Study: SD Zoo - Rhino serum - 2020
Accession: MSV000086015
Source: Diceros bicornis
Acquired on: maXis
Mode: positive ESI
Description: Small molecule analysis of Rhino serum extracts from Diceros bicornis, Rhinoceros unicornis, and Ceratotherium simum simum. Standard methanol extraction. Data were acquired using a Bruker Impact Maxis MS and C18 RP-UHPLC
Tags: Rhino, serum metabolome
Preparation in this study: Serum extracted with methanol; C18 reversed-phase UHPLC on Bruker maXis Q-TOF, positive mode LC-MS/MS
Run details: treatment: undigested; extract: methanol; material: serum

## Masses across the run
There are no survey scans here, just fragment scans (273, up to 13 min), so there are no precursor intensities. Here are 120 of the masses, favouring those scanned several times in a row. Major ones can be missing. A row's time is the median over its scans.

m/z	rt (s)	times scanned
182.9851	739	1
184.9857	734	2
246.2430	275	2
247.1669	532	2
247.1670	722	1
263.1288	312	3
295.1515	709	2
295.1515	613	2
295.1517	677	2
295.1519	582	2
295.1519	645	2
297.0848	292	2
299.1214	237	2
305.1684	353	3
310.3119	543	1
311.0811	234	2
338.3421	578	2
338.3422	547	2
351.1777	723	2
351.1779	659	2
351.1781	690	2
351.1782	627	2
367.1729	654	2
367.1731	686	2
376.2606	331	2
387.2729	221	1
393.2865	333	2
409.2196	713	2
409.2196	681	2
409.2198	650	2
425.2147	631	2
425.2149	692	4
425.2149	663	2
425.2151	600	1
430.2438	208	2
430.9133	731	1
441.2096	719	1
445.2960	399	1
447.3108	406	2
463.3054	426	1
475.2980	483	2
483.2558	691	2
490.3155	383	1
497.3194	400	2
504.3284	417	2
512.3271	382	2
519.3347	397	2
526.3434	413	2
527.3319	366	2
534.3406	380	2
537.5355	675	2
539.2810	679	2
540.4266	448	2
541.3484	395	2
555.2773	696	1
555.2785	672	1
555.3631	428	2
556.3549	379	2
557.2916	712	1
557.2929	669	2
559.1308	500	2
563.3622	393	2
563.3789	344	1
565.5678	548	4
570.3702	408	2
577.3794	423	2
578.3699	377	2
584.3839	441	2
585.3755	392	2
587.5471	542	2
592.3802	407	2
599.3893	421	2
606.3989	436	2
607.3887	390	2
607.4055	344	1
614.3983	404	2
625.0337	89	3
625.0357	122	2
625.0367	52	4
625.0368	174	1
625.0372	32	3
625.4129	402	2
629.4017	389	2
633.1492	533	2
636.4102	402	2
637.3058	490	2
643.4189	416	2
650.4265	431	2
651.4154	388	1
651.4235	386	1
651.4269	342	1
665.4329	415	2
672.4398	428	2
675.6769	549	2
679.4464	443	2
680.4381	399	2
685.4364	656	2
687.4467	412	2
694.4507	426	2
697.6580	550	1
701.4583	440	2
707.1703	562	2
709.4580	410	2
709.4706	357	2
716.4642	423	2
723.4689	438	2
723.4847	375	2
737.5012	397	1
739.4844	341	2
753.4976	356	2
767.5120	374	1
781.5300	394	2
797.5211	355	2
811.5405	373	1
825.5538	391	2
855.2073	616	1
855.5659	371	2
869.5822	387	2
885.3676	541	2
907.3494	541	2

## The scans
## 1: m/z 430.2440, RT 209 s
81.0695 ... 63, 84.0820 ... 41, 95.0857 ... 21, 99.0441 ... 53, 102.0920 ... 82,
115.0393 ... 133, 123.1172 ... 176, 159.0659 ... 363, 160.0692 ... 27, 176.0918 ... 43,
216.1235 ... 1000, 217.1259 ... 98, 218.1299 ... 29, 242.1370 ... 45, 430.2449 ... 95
[M+H]+ of C21H35NO8, probably COC(=O)CCC(=O)OCCN1C(C)(C)CC(OC(=O)CCC(=O)OC)CC1(C)C. Confidence 0.78. Likely class: Carboxylic acids and derivatives.
Possible structures for C21H35NO8 [M+H]+ (probability):
  COC(=O)CCC(=O)OCCN1C(C)(C)CC(OC(=O)CCC(=O)OC)CC1(C)C, p=0.78
  none of these, p=0.22
Fragment ions:
  81.0695: C6H9+
  84.0820: C5H10N+ tetrahydropyridinium (piperidine type)
  99.0441: C5H7O2+
  102.0920: C5H12NO+
  115.0393: C5H7O3+ from *C(=O)CCC(=O)OC
  123.1172: C9H15+
  159.0659: C7H11O4+ from *CCOC(=O)CCC(=O)OC
  176.0918: C7H14NO4+
  216.1235: C10H18NO4+
  430.2449: C21H36NO8+ (precursor)

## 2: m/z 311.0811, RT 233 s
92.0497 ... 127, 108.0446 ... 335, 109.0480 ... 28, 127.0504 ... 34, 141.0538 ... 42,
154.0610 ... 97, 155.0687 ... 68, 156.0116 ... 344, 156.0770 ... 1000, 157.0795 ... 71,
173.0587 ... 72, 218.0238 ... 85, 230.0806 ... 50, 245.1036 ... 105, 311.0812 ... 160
[M+H]+ of C12H14N4O4S, probably Sulfadimethoxine, COc1cc(NS(=O)(=O)c2ccc(N)cc2)nc(OC)n1. Confidence 0.79.
Possible structures for C12H14N4O4S [M+H]+ (probability):
  Sulfadimethoxine, COc1cc(NS(=O)(=O)c2ccc(N)cc2)nc(OC)n1, p=0.79
  sulphamoprine, COc1cc(OC)nc(NS(=O)(=O)c2ccc(N)cc2)n1, p=0.09
  Sulfadoxine, COc1ncnc(NS(=O)(=O)c2ccc(N)cc2)c1OC, p=0.05
  none of these, p=0.07
Fragment ions:
  92.0497: C6H6N+ from *c1ccc(N)cc1
  108.0446: C6H6NO+
  154.0610: C6H8N3O2+ from *Nc1cc(OC)nc(OC)n1
  156.0116: C6H6NO2S+ from *S(=O)(=O)c1ccc(N)cc1
  156.0770: C6H10N3O2+ from *Nc1cc(OC)nc(OC)n1
  218.0238: C6H8N3O4S+ from *S(=O)(=O)Nc1cc(OC)nc(OC)n1
  245.1036: C12H13N4O2+ (H2O2S lost)
  311.0812: C12H15N4O4S+ (precursor)

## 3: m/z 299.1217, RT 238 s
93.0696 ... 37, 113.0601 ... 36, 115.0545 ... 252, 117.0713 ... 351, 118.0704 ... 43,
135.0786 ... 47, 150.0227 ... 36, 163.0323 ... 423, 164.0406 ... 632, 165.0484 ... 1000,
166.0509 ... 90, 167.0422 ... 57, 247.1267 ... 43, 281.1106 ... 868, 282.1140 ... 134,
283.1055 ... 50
[M+H]+ of C17H18N2OS; best candidate, uncertain: Cc1ccc2nc(SCC(C)(O)c3ccccc3)[nH]c2c1. Confidence 0.64. Likely class: Benzimidazoles.
Possible structures for C17H18N2OS [M+H]+ (probability):
  Cc1ccc2nc(SCC(C)(O)c3ccccc3)[nH]c2c1, p=0.64
  none of these, p=0.36
Fragment ions:
  115.0545: C9H7+ (C8H12N2OS lost)
  163.0323: C8H7N2S+ (C9H12O lost)
  164.0406: C8H8N2S+•
  165.0484: C8H9N2S+ (C9H10O lost)
  281.1106: C17H17N2S+ (H2O lost)

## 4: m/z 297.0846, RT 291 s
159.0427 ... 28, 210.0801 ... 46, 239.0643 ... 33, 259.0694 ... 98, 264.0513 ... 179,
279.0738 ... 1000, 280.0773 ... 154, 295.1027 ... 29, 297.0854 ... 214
Neutral formula C14H11F3N2O2 ([M+H]+); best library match Flunixin, SMILES Cc1c(Nc2ncccc2C(=O)O)cccc1C(F)(F)F. Class: Benzene and substituted derivatives.
Fragment ions:
  159.0427: C8H6F3+ from *c1cccc(C(F)(F)F)c1C
  239.0643: C11H9F2N2O2+ (C3H3F lost)
  264.0513: C13H7F3N2O+•
  279.0738: C14H10F3N2O+ (H2O lost)
  297.0854: C14H12F3N2O2+ (precursor)

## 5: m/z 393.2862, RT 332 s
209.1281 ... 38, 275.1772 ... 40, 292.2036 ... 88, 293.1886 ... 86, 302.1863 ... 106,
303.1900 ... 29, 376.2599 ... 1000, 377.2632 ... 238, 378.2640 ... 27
[M+NH4]+ of C21H33N3O3; best candidate, uncertain: CC(C)(C)C(=O)Nc1cc(NC(=O)C(C)(C)C)cc(NC(=O)C(C)(C)C)c1. Confidence 0.67.
Possible structures for C21H33N3O3 [M+NH4]+ (probability):
  CC(C)(C)C(=O)Nc1cc(NC(=O)C(C)(C)C)cc(NC(=O)C(C)(C)C)c1, p=0.67
  N-[3,5-bis(2-methylbutanoylamino)phenyl]-2-methylbutanamide, CCC(C)C(=O)Nc1cc(NC(=O)C(C)CC)cc(NC(=O)C(C)CC)c1, p=0.05
  none of these, p=0.28
Fragment ions:
  275.1772: C16H23N2O2+ (C5H14N2O lost)
  302.1863: C19H26O3+•
  376.2599: C21H34N3O3+ (NH3 lost)

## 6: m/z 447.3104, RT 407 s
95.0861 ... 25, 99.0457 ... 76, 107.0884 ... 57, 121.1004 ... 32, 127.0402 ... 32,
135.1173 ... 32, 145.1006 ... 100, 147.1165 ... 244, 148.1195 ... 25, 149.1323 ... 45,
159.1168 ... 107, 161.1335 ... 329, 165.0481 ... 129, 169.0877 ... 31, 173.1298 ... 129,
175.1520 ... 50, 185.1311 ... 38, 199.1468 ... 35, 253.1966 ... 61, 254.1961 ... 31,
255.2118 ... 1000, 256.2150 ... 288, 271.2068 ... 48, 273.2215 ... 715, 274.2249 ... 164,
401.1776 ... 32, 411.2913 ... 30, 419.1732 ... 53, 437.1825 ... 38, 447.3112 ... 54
Likely formula C27H42O5 ([M+H]+, ion C27H43O5+). Confidence 0.96.
Fragment ions:
  145.1006: C11H13+
  147.1165: C11H15+
  149.1323: C11H17+
  159.1168: C12H15+
  161.1335: C12H17+
  253.1966: C19H25+ (C8H18O5 lost)
  255.2118: C19H27+ (C8H16O5 lost)
  271.2068: C19H27O+ (C8H16O4 lost)
  273.2215: C19H29O+ (C8H14O4 lost)
  447.3112: C27H43O5+ (precursor)

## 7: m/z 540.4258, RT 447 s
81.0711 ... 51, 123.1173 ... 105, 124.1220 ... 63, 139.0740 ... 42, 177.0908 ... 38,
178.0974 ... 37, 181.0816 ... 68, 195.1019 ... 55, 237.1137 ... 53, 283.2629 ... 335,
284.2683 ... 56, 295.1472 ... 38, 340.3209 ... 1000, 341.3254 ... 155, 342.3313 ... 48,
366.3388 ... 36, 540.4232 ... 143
Likely formula C31H57NO6 ([M+H]+, ion C31H58NO6+). Confidence 0.79. Likely class: Fatty Acyls.
Possible structures for C31H57NO6 [M+H]+ (probability):
  CCCCCCCCCCCCCCCC(=O)OCCN1C(C)(C)CC(OC(=O)CCC(=O)O)CC1(C)C (in silico), p=0.23
  none of these, p=0.77
Fragment ions:
  123.1173: C9H15+
  195.1019: C11H15O3+
  237.1137: C13H17O4+
  283.2629: C18H35O2+
  340.3209: C21H42NO2+
  540.4232: C31H58NO6+ (precursor)

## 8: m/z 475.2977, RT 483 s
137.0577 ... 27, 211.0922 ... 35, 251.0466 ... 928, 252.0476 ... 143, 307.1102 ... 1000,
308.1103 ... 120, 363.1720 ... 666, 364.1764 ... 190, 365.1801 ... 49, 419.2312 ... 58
Likely formula C28H43O4P ([M+H]+, ion C28H44O4P+). Confidence 0.90.
Fragment ions:
  251.0466: C12H12O4P+
  307.1102: C16H20O4P+ (C12H24 lost)
  363.1720: C20H28O4P+ (C8H16 lost)

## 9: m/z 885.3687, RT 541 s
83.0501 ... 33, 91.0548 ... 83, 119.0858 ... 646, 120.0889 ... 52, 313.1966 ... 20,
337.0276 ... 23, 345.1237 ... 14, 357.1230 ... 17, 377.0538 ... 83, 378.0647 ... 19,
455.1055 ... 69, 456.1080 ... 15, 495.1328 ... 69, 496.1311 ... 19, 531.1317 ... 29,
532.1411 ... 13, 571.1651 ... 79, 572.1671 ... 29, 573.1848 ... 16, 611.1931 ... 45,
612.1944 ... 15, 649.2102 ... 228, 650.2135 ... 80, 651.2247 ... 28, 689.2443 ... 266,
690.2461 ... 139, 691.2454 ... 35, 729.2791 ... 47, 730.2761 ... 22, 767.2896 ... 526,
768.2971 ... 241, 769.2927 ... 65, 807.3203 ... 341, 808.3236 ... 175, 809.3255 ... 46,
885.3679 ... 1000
[M+H]+ of C53H58O8P2; best candidate, uncertain: CC(C)(c1ccccc1)c1ccc(OP2(=O)OCC3(CO2)COP(=O)(Oc2ccc(C(C)(C)c4ccccc4)cc2C(C)(C)c2ccccc2)OC3)c(C(C)(C)c2ccccc2)c1. Confidence 0.55.
Possible structures for C53H58O8P2 [M+H]+ (probability):
  CC(C)(c1ccccc1)c1ccc(OP2(=O)OCC3(CO2)COP(=O)(Oc2ccc(C(C)(C)c4ccccc4)cc2C(C)(C)c2ccccc2)OC3)c(C(C)(C)c2ccccc2)c1, p=0.55
  none of these, p=0.45
Fragment ions:
  83.0501: C5H7O+
  91.0548: C7H7+
  119.0858: C9H11+
  531.1317: C26H29O8P2+
  690.2461: C45H40O3P2+•
  729.2791: C41H47O8P2+ (C12H12 lost)
  807.3203: C47H53O8P2+ (C6H6 lost)
  885.3679: C53H59O8P2+ (precursor)

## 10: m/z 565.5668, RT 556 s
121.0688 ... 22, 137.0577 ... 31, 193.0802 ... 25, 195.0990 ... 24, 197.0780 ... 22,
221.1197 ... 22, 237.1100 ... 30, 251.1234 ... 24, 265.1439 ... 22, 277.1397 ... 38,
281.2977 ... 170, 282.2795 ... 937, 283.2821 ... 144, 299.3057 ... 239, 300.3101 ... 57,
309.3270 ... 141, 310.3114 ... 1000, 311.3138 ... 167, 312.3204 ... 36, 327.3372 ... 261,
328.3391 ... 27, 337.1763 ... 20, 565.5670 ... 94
Likely N-[2-(hexadecanoylamino)ethyl]octadecanamide, CCCCCCCCCCCCCCCCCC(=O)NCCNC(=O)CCCCCCCCCCCCCCC or a close isomer (C36H72N2O2, [M+H]+). Confidence 0.72.
Fragment ions:
  282.2795: C18H36NO+
  299.3057: C18H39N2O+
  309.3270: C20H41N2+
  310.3114: C20H40NO+
  327.3372: C20H43N2O+
  565.5670: C36H73N2O2+ (precursor)

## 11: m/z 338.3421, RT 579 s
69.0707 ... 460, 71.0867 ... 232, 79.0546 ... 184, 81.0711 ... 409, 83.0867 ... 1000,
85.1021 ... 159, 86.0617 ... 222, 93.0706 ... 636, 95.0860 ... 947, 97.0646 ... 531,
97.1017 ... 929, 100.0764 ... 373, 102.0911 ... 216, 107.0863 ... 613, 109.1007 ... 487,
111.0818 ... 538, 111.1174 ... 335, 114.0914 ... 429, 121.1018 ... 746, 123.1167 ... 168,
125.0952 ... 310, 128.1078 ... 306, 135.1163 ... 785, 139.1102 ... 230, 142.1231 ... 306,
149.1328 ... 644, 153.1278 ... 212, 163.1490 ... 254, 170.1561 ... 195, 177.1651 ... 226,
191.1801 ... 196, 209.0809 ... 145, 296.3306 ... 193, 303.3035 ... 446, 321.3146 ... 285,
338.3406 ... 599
Likely formula C22H43NO ([M+H]+, ion C22H44NO+). Confidence 0.95. Likely class: Fatty Acyls.
Fragment ions:
  69.0707: C5H9+
  79.0546: C6H7+
  81.0711: C6H9+
  83.0867: C6H11+
  85.1021: C6H13+
  93.0706: C7H9+
  95.0860: C7H11+
  97.0646: C6H9O+
  97.1017: C7H13+
  100.0764: C5H10NO+
  102.0911: C5H12NO+
  107.0863: C8H11+
  109.1007: C8H13+
  111.1174: C8H15+
  114.0914: C6H12NO+
  121.1018: C9H13+
  123.1167: C9H15+
  125.0952: C8H13O+
  128.1078: C7H14NO+
  135.1163: C10H15+
  142.1231: C8H16NO+ (C14H28 lost)
  149.1328: C11H17+
  153.1278: C10H17O+ (C12H27N lost)
  163.1490: C12H19+
  177.1651: C13H21+
  296.3306: C20H42N+ (C2H2O lost)
  303.3035: C22H39+ (H2O + NH3 lost)
  321.3146: C22H41O+ (NH3 lost)
  338.3406: C22H44NO+ (precursor)

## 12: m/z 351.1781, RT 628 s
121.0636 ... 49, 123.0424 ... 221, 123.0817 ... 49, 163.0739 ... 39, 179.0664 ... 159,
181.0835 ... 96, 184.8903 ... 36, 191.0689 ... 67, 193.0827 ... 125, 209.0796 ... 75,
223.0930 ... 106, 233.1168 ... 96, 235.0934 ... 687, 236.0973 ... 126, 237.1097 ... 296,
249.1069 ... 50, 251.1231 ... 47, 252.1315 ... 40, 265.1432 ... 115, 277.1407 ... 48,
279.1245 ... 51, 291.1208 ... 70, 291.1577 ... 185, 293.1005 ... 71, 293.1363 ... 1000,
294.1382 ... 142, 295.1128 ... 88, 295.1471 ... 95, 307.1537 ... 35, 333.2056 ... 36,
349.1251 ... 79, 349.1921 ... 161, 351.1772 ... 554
Likely formula C17H28O6 ([M+Na]+, ion C17H28NaO6+). Confidence 0.82.
Fragment ions:
  121.0636: C6H10NaO+
  123.0817: C8H11O+
  181.0835: C8H14NaO3+ (C9H14O3 lost)
  191.0689: C9H12NaO3+ (C8H16O3 lost)
  193.0827: C9H14NaO3+ (C8H14O3 lost)
  209.0796: C9H14NaO4+ (C8H14O2 lost)
  223.0930: C10H16NaO4+ (C7H12O2 lost)
  233.1168: C14H17O3+
  235.0934: C11H16NaO4+ (C6H12O2 lost)
  237.1097: C11H18NaO4+ (C6H10O2 lost)
  277.1407: C14H22NaO4+ (C3H6O2 lost)
  291.1208: C14H20NaO5+ (C3H8O lost)
  291.1577: C15H24NaO4+ (C2H4O2 lost)
  293.1005: C13H18NaO6+ (C4H10 lost)
  293.1363: C14H22NaO5+ (C3H6O lost)
  351.1772: C17H28NaO6+ (precursor)

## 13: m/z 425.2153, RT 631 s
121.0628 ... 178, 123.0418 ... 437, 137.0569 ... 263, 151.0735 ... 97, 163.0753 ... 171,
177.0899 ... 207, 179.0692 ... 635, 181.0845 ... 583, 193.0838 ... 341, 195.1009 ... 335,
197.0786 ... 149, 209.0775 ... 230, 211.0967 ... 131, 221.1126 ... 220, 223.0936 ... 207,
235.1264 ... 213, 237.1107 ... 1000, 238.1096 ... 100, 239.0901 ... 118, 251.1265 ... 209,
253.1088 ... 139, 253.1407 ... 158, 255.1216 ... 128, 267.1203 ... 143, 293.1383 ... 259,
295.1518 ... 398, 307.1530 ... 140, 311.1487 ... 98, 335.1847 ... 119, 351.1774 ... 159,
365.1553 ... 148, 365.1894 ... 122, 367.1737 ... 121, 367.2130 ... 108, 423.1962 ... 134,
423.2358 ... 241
Likely formula C20H34O8 ([M+Na]+, ion C20H34NaO8+). Confidence 0.91.
Fragment ions:
  121.0628: C6H10NaO+
  137.0569: C6H10NaO2+
  151.0735: C7H12NaO2+
  163.0753: C10H11O2+
  177.0899: C9H14NaO2+
  179.0692: C8H12NaO3+
  181.0845: C8H14NaO3+
  193.0838: C9H14NaO3+
  195.1009: C11H15O3+
  197.0786: C8H14NaO4+
  209.0775: C9H14NaO4+
  211.0967: C11H15O4+
  223.0936: C10H16NaO4+
  237.1107: C11H18NaO4+ (C9H16O4 lost)
  253.1088: C13H17O5+
  253.1407: C12H22NaO4+ (C8H12O4 lost)
  267.1203: C12H20NaO5+ (C8H14O3 lost)
  293.1383: C14H22NaO5+ (C6H12O3 lost)
  295.1518: C14H24NaO5+ (C6H10O3 lost)
  351.1774: C17H28NaO6+ (C3H6O2 lost)
  365.1553: C17H26NaO7+ (C3H8O lost)
  367.2130: C20H31O6+

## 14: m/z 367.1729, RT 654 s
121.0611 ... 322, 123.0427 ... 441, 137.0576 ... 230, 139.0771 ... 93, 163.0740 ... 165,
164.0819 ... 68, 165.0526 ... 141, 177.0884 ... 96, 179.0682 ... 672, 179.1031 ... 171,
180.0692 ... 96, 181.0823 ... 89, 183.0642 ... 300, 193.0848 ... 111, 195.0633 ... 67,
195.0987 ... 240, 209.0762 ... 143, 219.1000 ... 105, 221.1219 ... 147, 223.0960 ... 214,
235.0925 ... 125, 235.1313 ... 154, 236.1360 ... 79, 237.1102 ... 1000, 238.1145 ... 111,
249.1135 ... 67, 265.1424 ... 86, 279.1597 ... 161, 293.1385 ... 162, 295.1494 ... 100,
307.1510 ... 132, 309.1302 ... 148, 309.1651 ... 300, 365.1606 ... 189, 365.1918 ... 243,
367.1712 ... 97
Likely formula C17H28O7 ([M+Na]+, ion C17H28NaO7+). This scan alone may not settle the call. Confidence 0.79.
Fragment ions:
  137.0576: C6H10NaO2+
  163.0740: C8H12NaO2+
  165.0526: C7H10NaO3+
  177.0884: C9H14NaO2+ (C8H14O5 lost)
  179.0682: C8H12NaO3+ (C9H16O4 lost)
  193.0848: C9H14NaO3+ (C8H14O4 lost)
  195.0633: C8H12NaO4+ (C9H16O3 lost)
  195.0987: C9H16NaO3+ (C8H12O4 lost)
  219.1000: C11H16NaO3+ (C6H12O4 lost)
  223.0960: C12H15O4+
  235.1313: C12H20NaO3+ (C5H8O4 lost)
  237.1102: C11H18NaO4+ (C6H10O3 lost)
  249.1135: C14H17O4+
  279.1597: C16H23O4+
  293.1385: C16H21O5+
  307.1510: C15H24NaO5+ (C2H4O2 lost)
  309.1302: C14H22NaO6+ (C3H6O lost)
  367.1712: C17H28NaO7+ (precursor)

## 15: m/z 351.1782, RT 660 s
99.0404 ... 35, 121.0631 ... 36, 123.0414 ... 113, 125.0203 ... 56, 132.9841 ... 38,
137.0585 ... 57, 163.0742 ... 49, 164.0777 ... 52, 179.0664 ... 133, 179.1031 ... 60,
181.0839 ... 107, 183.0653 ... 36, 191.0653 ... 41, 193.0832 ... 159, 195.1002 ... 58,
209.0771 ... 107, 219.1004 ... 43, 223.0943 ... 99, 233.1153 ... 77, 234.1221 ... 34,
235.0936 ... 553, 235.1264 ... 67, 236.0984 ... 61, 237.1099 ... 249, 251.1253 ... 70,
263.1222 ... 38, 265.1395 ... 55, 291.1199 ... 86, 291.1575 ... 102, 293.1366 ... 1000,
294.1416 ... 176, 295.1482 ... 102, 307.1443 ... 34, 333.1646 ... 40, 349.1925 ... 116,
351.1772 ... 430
Likely formula C17H28O6 ([M+Na]+, ion C17H28NaO6+). Confidence 0.85.
Fragment ions:
  125.0203: C4H6NaO3+
  137.0585: C6H10NaO2+
  163.0742: C8H12NaO2+ (C9H16O4 lost)
  181.0839: C8H14NaO3+ (C9H14O3 lost)
  193.0832: C9H14NaO3+ (C8H14O3 lost)
  195.1002: C9H16NaO3+ (C8H12O3 lost)
  219.1004: C11H16NaO3+ (C6H12O3 lost)
  223.0943: C10H16NaO4+ (C7H12O2 lost)
  233.1153: C12H18NaO3+ (C5H10O3 lost)
  235.0936: C11H16NaO4+ (C6H12O2 lost)
  237.1099: C11H18NaO4+ (C6H10O2 lost)
  251.1253: C12H20NaO4+ (C5H8O2 lost)
  265.1395: C13H22NaO4+ (C4H6O2 lost)
  291.1199: C14H20NaO5+ (C3H8O lost)
  291.1575: C15H24NaO4+ (C2H4O2 lost)
  293.1366: C14H22NaO5+ (C3H6O lost)
  351.1772: C17H28NaO6+ (precursor)

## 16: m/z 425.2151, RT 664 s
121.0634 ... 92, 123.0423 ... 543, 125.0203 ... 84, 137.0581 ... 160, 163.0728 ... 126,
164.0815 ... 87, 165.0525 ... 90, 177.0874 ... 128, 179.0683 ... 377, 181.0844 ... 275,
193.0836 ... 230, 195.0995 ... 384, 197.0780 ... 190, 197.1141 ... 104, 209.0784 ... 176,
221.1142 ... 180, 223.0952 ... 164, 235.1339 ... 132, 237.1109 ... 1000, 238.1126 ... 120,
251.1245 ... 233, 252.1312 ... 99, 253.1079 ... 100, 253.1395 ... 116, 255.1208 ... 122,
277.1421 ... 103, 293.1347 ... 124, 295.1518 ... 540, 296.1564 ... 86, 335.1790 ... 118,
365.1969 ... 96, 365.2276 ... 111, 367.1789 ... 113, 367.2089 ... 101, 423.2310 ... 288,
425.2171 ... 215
Likely formula C20H34O8 ([M+Na]+, ion C20H34NaO8+). Confidence 0.89.
Fragment ions:
  121.0634: C6H10NaO+
  125.0203: C4H6NaO3+
  137.0581: C6H10NaO2+
  163.0728: C8H12NaO2+
  165.0525: C7H10NaO3+
  179.0683: C8H12NaO3+
  181.0844: C8H14NaO3+
  193.0836: C9H14NaO3+
  195.0995: C9H16NaO3+
  197.0780: C8H14NaO4+
  197.1141: C9H18NaO3+
  209.0784: C9H14NaO4+
  221.1142: C11H18NaO3+
  223.0952: C10H16NaO4+
  235.1339: C14H19O3+
  251.1245: C12H20NaO4+ (C8H14O4 lost)
  253.1079: C13H17O5+
  255.1208: C11H20NaO5+ (C9H14O3 lost)
  277.1421: C14H22NaO4+ (C6H12O4 lost)
  293.1347: C14H22NaO5+ (C6H12O3 lost)
  295.1518: C14H24NaO5+ (C6H10O3 lost)
  365.1969: C20H29O6+
  367.2089: C18H32NaO6+ (C2H2O2 lost)
  425.2171: C20H34NaO8+ (precursor)

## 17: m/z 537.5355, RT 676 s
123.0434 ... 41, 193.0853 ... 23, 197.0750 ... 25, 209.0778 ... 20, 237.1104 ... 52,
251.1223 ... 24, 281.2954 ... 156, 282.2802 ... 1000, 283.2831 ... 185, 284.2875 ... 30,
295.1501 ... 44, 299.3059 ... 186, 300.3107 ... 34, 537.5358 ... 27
Likely formula C34H68N2O2 ([M+H]+, ion C34H69N2O2+). This scan alone may not settle the call. Confidence 0.93.
Possible structures for C34H68N2O2 [M+H]+ (probability):
  N-[2-(hexadecanoylamino)ethyl]hexadecanamide, CCCCCCCCCCCCCCCC(=O)NCCNC(=O)CCCCCCCCCCCCCCC, p=0.44
  none of these, p=0.56
Fragment ions:
  281.2954: C18H37N2+
  282.2802: C18H36NO+
  299.3059: C18H39N2O+
  537.5358: C34H69N2O2+ (precursor)

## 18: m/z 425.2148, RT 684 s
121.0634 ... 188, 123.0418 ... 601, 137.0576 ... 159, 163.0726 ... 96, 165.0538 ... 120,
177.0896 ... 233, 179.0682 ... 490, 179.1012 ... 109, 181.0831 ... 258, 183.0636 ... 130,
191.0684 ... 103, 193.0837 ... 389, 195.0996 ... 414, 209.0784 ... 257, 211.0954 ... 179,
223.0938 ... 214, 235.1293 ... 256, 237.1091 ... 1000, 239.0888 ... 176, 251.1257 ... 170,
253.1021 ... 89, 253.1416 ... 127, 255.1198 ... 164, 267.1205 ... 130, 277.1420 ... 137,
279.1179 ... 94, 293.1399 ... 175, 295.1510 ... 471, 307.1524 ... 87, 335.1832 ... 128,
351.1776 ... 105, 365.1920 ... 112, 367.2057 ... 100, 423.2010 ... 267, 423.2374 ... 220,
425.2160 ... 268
Likely formula C20H34O8 ([M+Na]+, ion C20H34NaO8+). Confidence 0.90.
Fragment ions:
  121.0634: C6H10NaO+
  137.0576: C6H10NaO2+
  163.0726: C8H12NaO2+
  165.0538: C9H9O3+
  177.0896: C9H14NaO2+
  179.0682: C8H12NaO3+
  181.0831: C8H14NaO3+
  183.0636: C7H12NaO4+
  191.0684: C9H12NaO3+
  193.0837: C9H14NaO3+
  195.0996: C9H16NaO3+
  209.0784: C9H14NaO4+
  223.0938: C10H16NaO4+
  235.1293: C12H20NaO3+ (C8H14O5 lost)
  237.1091: C11H18NaO4+ (C9H16O4 lost)
  239.0888: C10H16NaO5+ (C10H18O3 lost)
  251.1257: C12H20NaO4+ (C8H14O4 lost)
  253.1416: C12H22NaO4+ (C8H12O4 lost)
  255.1198: C11H20NaO5+ (C9H14O3 lost)
  267.1205: C12H20NaO5+ (C8H14O3 lost)
  277.1420: C14H22NaO4+ (C6H12O4 lost)
  295.1510: C14H24NaO5+ (C6H10O3 lost)
  335.1832: C17H28NaO5+ (C3H6O3 lost)
  351.1776: C17H28NaO6+ (C3H6O2 lost)
  365.1920: C18H30NaO6+ (C2H4O2 lost)
  425.2160: C20H34NaO8+ (precursor)

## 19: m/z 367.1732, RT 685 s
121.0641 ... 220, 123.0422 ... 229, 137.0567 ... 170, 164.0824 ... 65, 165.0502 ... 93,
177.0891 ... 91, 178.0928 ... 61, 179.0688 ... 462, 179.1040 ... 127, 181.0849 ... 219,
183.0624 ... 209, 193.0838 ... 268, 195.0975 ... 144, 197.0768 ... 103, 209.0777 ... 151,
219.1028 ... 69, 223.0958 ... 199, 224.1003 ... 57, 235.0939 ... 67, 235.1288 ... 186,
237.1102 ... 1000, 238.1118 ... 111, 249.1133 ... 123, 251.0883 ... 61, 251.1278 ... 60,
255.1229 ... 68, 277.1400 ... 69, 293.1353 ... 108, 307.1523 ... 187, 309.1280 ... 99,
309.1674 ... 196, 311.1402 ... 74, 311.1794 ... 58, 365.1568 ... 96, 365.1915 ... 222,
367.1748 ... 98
Likely formula C17H28O7 ([M+Na]+, ion C17H28NaO7+). This scan alone may not settle the call. Confidence 0.78.
Fragment ions:
  121.0641: C8H9O+
  137.0567: C6H10NaO2+
  177.0891: C9H14NaO2+ (C8H14O5 lost)
  179.0688: C8H12NaO3+ (C9H16O4 lost)
  179.1040: C9H16NaO2+ (C8H12O5 lost)
  183.0624: C7H12NaO4+ (C10H16O3 lost)
  193.0838: C9H14NaO3+ (C8H14O4 lost)
  209.0777: C9H14NaO4+ (C8H14O3 lost)
  235.0939: C11H16NaO4+ (C6H12O3 lost)
  237.1102: C11H18NaO4+ (C6H10O3 lost)
  249.1133: C14H17O4+
  251.0883: C11H16NaO5+ (C6H12O2 lost)
  251.1278: C14H19O4+
  255.1229: C13H19O5+ (C4H9NaO2 lost)
  277.1400: C14H22NaO4+ (C3H6O3 lost)
  293.1353: C14H22NaO5+ (C3H6O2 lost)
  307.1523: C15H24NaO5+ (C2H4O2 lost)
  309.1674: C15H26NaO5+ (C2H2O2 lost)
  367.1748: C17H28NaO7+ (precursor)

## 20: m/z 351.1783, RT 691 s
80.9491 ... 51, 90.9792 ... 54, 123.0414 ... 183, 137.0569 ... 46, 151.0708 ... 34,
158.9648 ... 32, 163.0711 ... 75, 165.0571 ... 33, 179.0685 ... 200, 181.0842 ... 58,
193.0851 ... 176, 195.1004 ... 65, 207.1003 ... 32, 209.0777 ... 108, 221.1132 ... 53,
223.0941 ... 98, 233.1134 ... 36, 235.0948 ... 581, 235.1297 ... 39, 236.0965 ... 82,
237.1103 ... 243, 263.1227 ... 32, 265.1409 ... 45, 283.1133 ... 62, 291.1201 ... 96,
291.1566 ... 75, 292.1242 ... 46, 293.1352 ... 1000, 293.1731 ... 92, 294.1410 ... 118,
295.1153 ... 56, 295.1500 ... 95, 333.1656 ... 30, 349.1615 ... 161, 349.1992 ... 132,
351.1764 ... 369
Likely formula C17H28O6 ([M+Na]+, ion C17H28NaO6+). Confidence 0.83.
Fragment ions:
  90.9792: C3NaO2+
  137.0569: C6H10NaO2+
  179.0685: C8H12NaO3+ (C9H16O3 lost)
  181.0842: C8H14NaO3+ (C9H14O3 lost)
  193.0851: C11H13O3+
  195.1004: C9H16NaO3+ (C8H12O3 lost)
  209.0777: C9H14NaO4+ (C8H14O2 lost)
  223.0941: C10H16NaO4+ (C7H12O2 lost)
  235.0948: C11H16NaO4+ (C6H12O2 lost)
  237.1103: C11H18NaO4+ (C6H10O2 lost)
  265.1409: C13H22NaO4+ (C4H6O2 lost)
  291.1201: C14H20NaO5+ (C3H8O lost)
  291.1566: C15H24NaO4+ (C2H4O2 lost)
  293.1352: C14H22NaO5+ (C3H6O lost)
  295.1153: C13H20NaO6+ (C4H8 lost)
  295.1500: C14H24NaO5+ (C3H4O lost)
  351.1764: C17H28NaO6+ (precursor)

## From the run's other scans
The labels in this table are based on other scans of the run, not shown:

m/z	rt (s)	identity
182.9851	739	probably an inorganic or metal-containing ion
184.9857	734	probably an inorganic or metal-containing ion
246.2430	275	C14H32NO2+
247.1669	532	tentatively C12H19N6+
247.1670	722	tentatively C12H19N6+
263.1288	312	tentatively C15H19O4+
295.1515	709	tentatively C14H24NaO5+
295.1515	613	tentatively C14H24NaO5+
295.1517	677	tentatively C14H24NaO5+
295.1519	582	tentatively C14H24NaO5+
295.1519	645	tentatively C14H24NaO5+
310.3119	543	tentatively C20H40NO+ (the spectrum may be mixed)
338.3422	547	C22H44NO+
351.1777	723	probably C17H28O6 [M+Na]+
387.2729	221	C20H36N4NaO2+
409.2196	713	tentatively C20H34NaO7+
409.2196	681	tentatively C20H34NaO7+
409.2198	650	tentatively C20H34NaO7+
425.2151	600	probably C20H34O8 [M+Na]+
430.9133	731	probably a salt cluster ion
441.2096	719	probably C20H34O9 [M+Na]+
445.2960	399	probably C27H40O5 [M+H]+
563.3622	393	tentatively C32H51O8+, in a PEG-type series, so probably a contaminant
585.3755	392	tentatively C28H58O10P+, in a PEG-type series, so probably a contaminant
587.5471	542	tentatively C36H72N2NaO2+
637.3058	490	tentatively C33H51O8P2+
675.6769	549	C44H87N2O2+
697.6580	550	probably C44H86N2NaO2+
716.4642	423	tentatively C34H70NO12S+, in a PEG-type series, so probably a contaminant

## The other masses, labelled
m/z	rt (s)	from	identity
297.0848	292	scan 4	putatively Flunixin, C14H11F3N2O2 [M+H]+
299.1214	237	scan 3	tentatively Cc1ccc2nc(SCC(C)(O)c3ccccc3)[nH]c2c1, C17H18N2OS [M+H]+
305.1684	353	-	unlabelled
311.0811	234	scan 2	likely Sulfadimethoxine, C12H14N4O4S [M+H]+, often an added standard
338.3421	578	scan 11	probably C22H43NO [M+H]+
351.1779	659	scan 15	probably C17H28O6 [M+Na]+
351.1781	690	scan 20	probably C17H28O6 [M+Na]+
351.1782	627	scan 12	probably C17H28O6 [M+Na]+
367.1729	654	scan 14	probably C17H28O7 [M+Na]+
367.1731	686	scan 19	probably C17H28O7 [M+Na]+
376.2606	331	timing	probably [M+H]+ of the molecule that gives 393.2865 (C21H33N3O3), usually a lab contaminant
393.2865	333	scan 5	tentatively CC(C)(C)C(=O)Nc1cc(NC(=O)C(C)(C)C)cc(NC(=O)C(C)(C)C)c1, C21H33N3O3 [M+NH4]+, usually a lab contaminant
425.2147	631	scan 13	probably C20H34O8 [M+Na]+
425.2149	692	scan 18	probably C20H34O8 [M+Na]+
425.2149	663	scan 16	probably C20H34O8 [M+Na]+
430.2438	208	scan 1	likely COC(=O)CCC(=O)OCCN1C(C)(C)CC(OC(=O)CCC(=O)OC)CC1(C)C, C21H35NO8 [M+H]+, usually a lab contaminant
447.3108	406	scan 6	probably C27H42O5 [M+H]+
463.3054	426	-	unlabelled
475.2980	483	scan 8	probably C28H43O4P [M+H]+
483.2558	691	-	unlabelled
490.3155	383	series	likely a PEG-type polymer or detergent, in a series with steps of C2H4O
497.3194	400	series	likely a PEG-type polymer or detergent, in a series with steps of C2H4O
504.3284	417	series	likely a PEG-type polymer or detergent, in a series with steps of C2H4O
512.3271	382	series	likely a PEG-type polymer or detergent, in a series with steps of C2H4O
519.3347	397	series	likely a PEG-type polymer or detergent, in a series with steps of C2H4O
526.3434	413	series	likely a PEG-type polymer or detergent, in a series with steps of C2H4O
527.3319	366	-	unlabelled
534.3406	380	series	likely a PEG-type polymer or detergent, in a series with steps of C2H4O
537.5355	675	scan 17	probably C34H68N2O2 [M+H]+
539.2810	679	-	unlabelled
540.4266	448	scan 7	probably C31H57NO6 [M+H]+
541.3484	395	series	likely a PEG-type polymer or detergent, in a series with steps of C2H4O
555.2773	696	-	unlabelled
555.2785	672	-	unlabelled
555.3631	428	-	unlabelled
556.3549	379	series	likely a PEG-type polymer or detergent, in a series with steps of C2H4O
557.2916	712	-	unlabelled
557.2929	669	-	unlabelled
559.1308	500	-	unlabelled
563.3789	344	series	likely a PEG-type polymer or detergent, in a series with steps of C2H4O
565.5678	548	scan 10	likely N-[2-(hexadecanoylamino)ethyl]octadecanamide or an isomer, C36H72N2O2 [M+H]+, usually a lab contaminant
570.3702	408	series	likely a PEG-type polymer or detergent, in a series with steps of C2H4O
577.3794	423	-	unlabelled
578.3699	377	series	likely a PEG-type polymer or detergent, in a series with steps of C2H4O
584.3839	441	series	likely a PEG-type polymer or detergent, in a series with steps of C2H4O
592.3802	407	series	likely a PEG-type polymer or detergent, in a series with steps of C2H4O
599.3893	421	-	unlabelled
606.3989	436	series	likely a PEG-type polymer or detergent, in a series with steps of C2H4O
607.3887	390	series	likely a PEG-type polymer or detergent, in a series with steps of C2H4O
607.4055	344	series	likely a PEG-type polymer or detergent, in a series with steps of C2H4O
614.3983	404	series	likely a PEG-type polymer or detergent, in a series with steps of C2H4O
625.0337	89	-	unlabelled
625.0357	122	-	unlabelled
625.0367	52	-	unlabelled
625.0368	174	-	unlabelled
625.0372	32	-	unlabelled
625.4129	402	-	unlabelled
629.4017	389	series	likely a PEG-type polymer or detergent, in a series with steps of C2H4O
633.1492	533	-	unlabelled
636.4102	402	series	likely a PEG-type polymer or detergent, in a series with steps of C2H4O
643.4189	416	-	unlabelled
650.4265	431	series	likely a PEG-type polymer or detergent, in a series with steps of C2H4O
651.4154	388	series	likely a PEG-type polymer or detergent, in a series with steps of C2H4O
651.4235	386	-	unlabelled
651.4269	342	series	likely a PEG-type polymer or detergent, in a series with steps of C2H4O
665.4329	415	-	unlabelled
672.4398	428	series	likely a PEG-type polymer or detergent, in a series with steps of C2H4O
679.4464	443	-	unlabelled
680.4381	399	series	likely a PEG-type polymer or detergent, in a series with steps of C2H4O
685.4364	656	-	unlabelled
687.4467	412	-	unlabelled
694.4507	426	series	likely a PEG-type polymer or detergent, in a series with steps of C2H4O
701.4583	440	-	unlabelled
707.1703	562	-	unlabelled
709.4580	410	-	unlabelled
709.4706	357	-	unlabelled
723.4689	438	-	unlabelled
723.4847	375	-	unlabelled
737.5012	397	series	likely a PEG-type polymer or detergent, in a series with steps of C2H4O
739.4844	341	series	likely a PEG-type polymer or detergent, in a series with steps of C2H4O
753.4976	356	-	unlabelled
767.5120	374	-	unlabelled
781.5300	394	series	likely a PEG-type polymer or detergent, in a series with steps of C2H4O
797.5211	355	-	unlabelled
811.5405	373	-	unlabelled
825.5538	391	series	likely a PEG-type polymer or detergent, in a series with steps of C2H4O
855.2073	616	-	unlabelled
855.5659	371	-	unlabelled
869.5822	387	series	likely a PEG-type polymer or detergent, in a series with steps of C2H4O
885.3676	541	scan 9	tentatively CC(C)(c1ccccc1)c1ccc(OP2(=O)OCC3(CO2)COP(=O)(Oc2ccc(C(C)(C)c4ccccc4)cc2C(C)(C)c2ccccc2)OC3)c(C(C)(C)c2ccccc2)c1, C53H58O8P2 [M+H]+, usually a lab contaminant
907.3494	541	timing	probably [M+Na]+ of the molecule that gives 885.3676 (C53H58O8P2), usually a lab contaminant

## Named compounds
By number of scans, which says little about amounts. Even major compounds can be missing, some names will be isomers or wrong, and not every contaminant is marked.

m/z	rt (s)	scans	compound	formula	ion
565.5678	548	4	likely N-[2-(hexadecanoylamino)ethyl]octadecanamide or an isomer, usually a lab contaminant	C36H72N2O2	[M+H]+
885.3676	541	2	tentatively CC(C)(c1ccccc1)c1ccc(OP2(=O)OCC3(CO2)COP(=O)(Oc2ccc(C(C)(C)c4ccccc4)cc2C(C)(C)c2ccccc2)OC3)c(C(C)(C)c2ccccc2)c1, usually a lab contaminant	C53H58O8P2	[M+H]+
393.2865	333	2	tentatively CC(C)(C)C(=O)Nc1cc(NC(=O)C(C)(C)C)cc(NC(=O)C(C)(C)C)c1, usually a lab contaminant	C21H33N3O3	[M+NH4]+
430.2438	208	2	likely COC(=O)CCC(=O)OCCN1C(C)(C)CC(OC(=O)CCC(=O)OC)CC1(C)C, usually a lab contaminant	C21H35NO8	[M+H]+
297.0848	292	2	putatively Flunixin	C14H11F3N2O2	[M+H]+
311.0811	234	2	likely Sulfadimethoxine, often an added standard	C12H14N4O4S	[M+H]+
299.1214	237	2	tentatively Cc1ccc2nc(SCC(C)(O)c3ccccc3)[nH]c2c1	C17H18N2OS	[M+H]+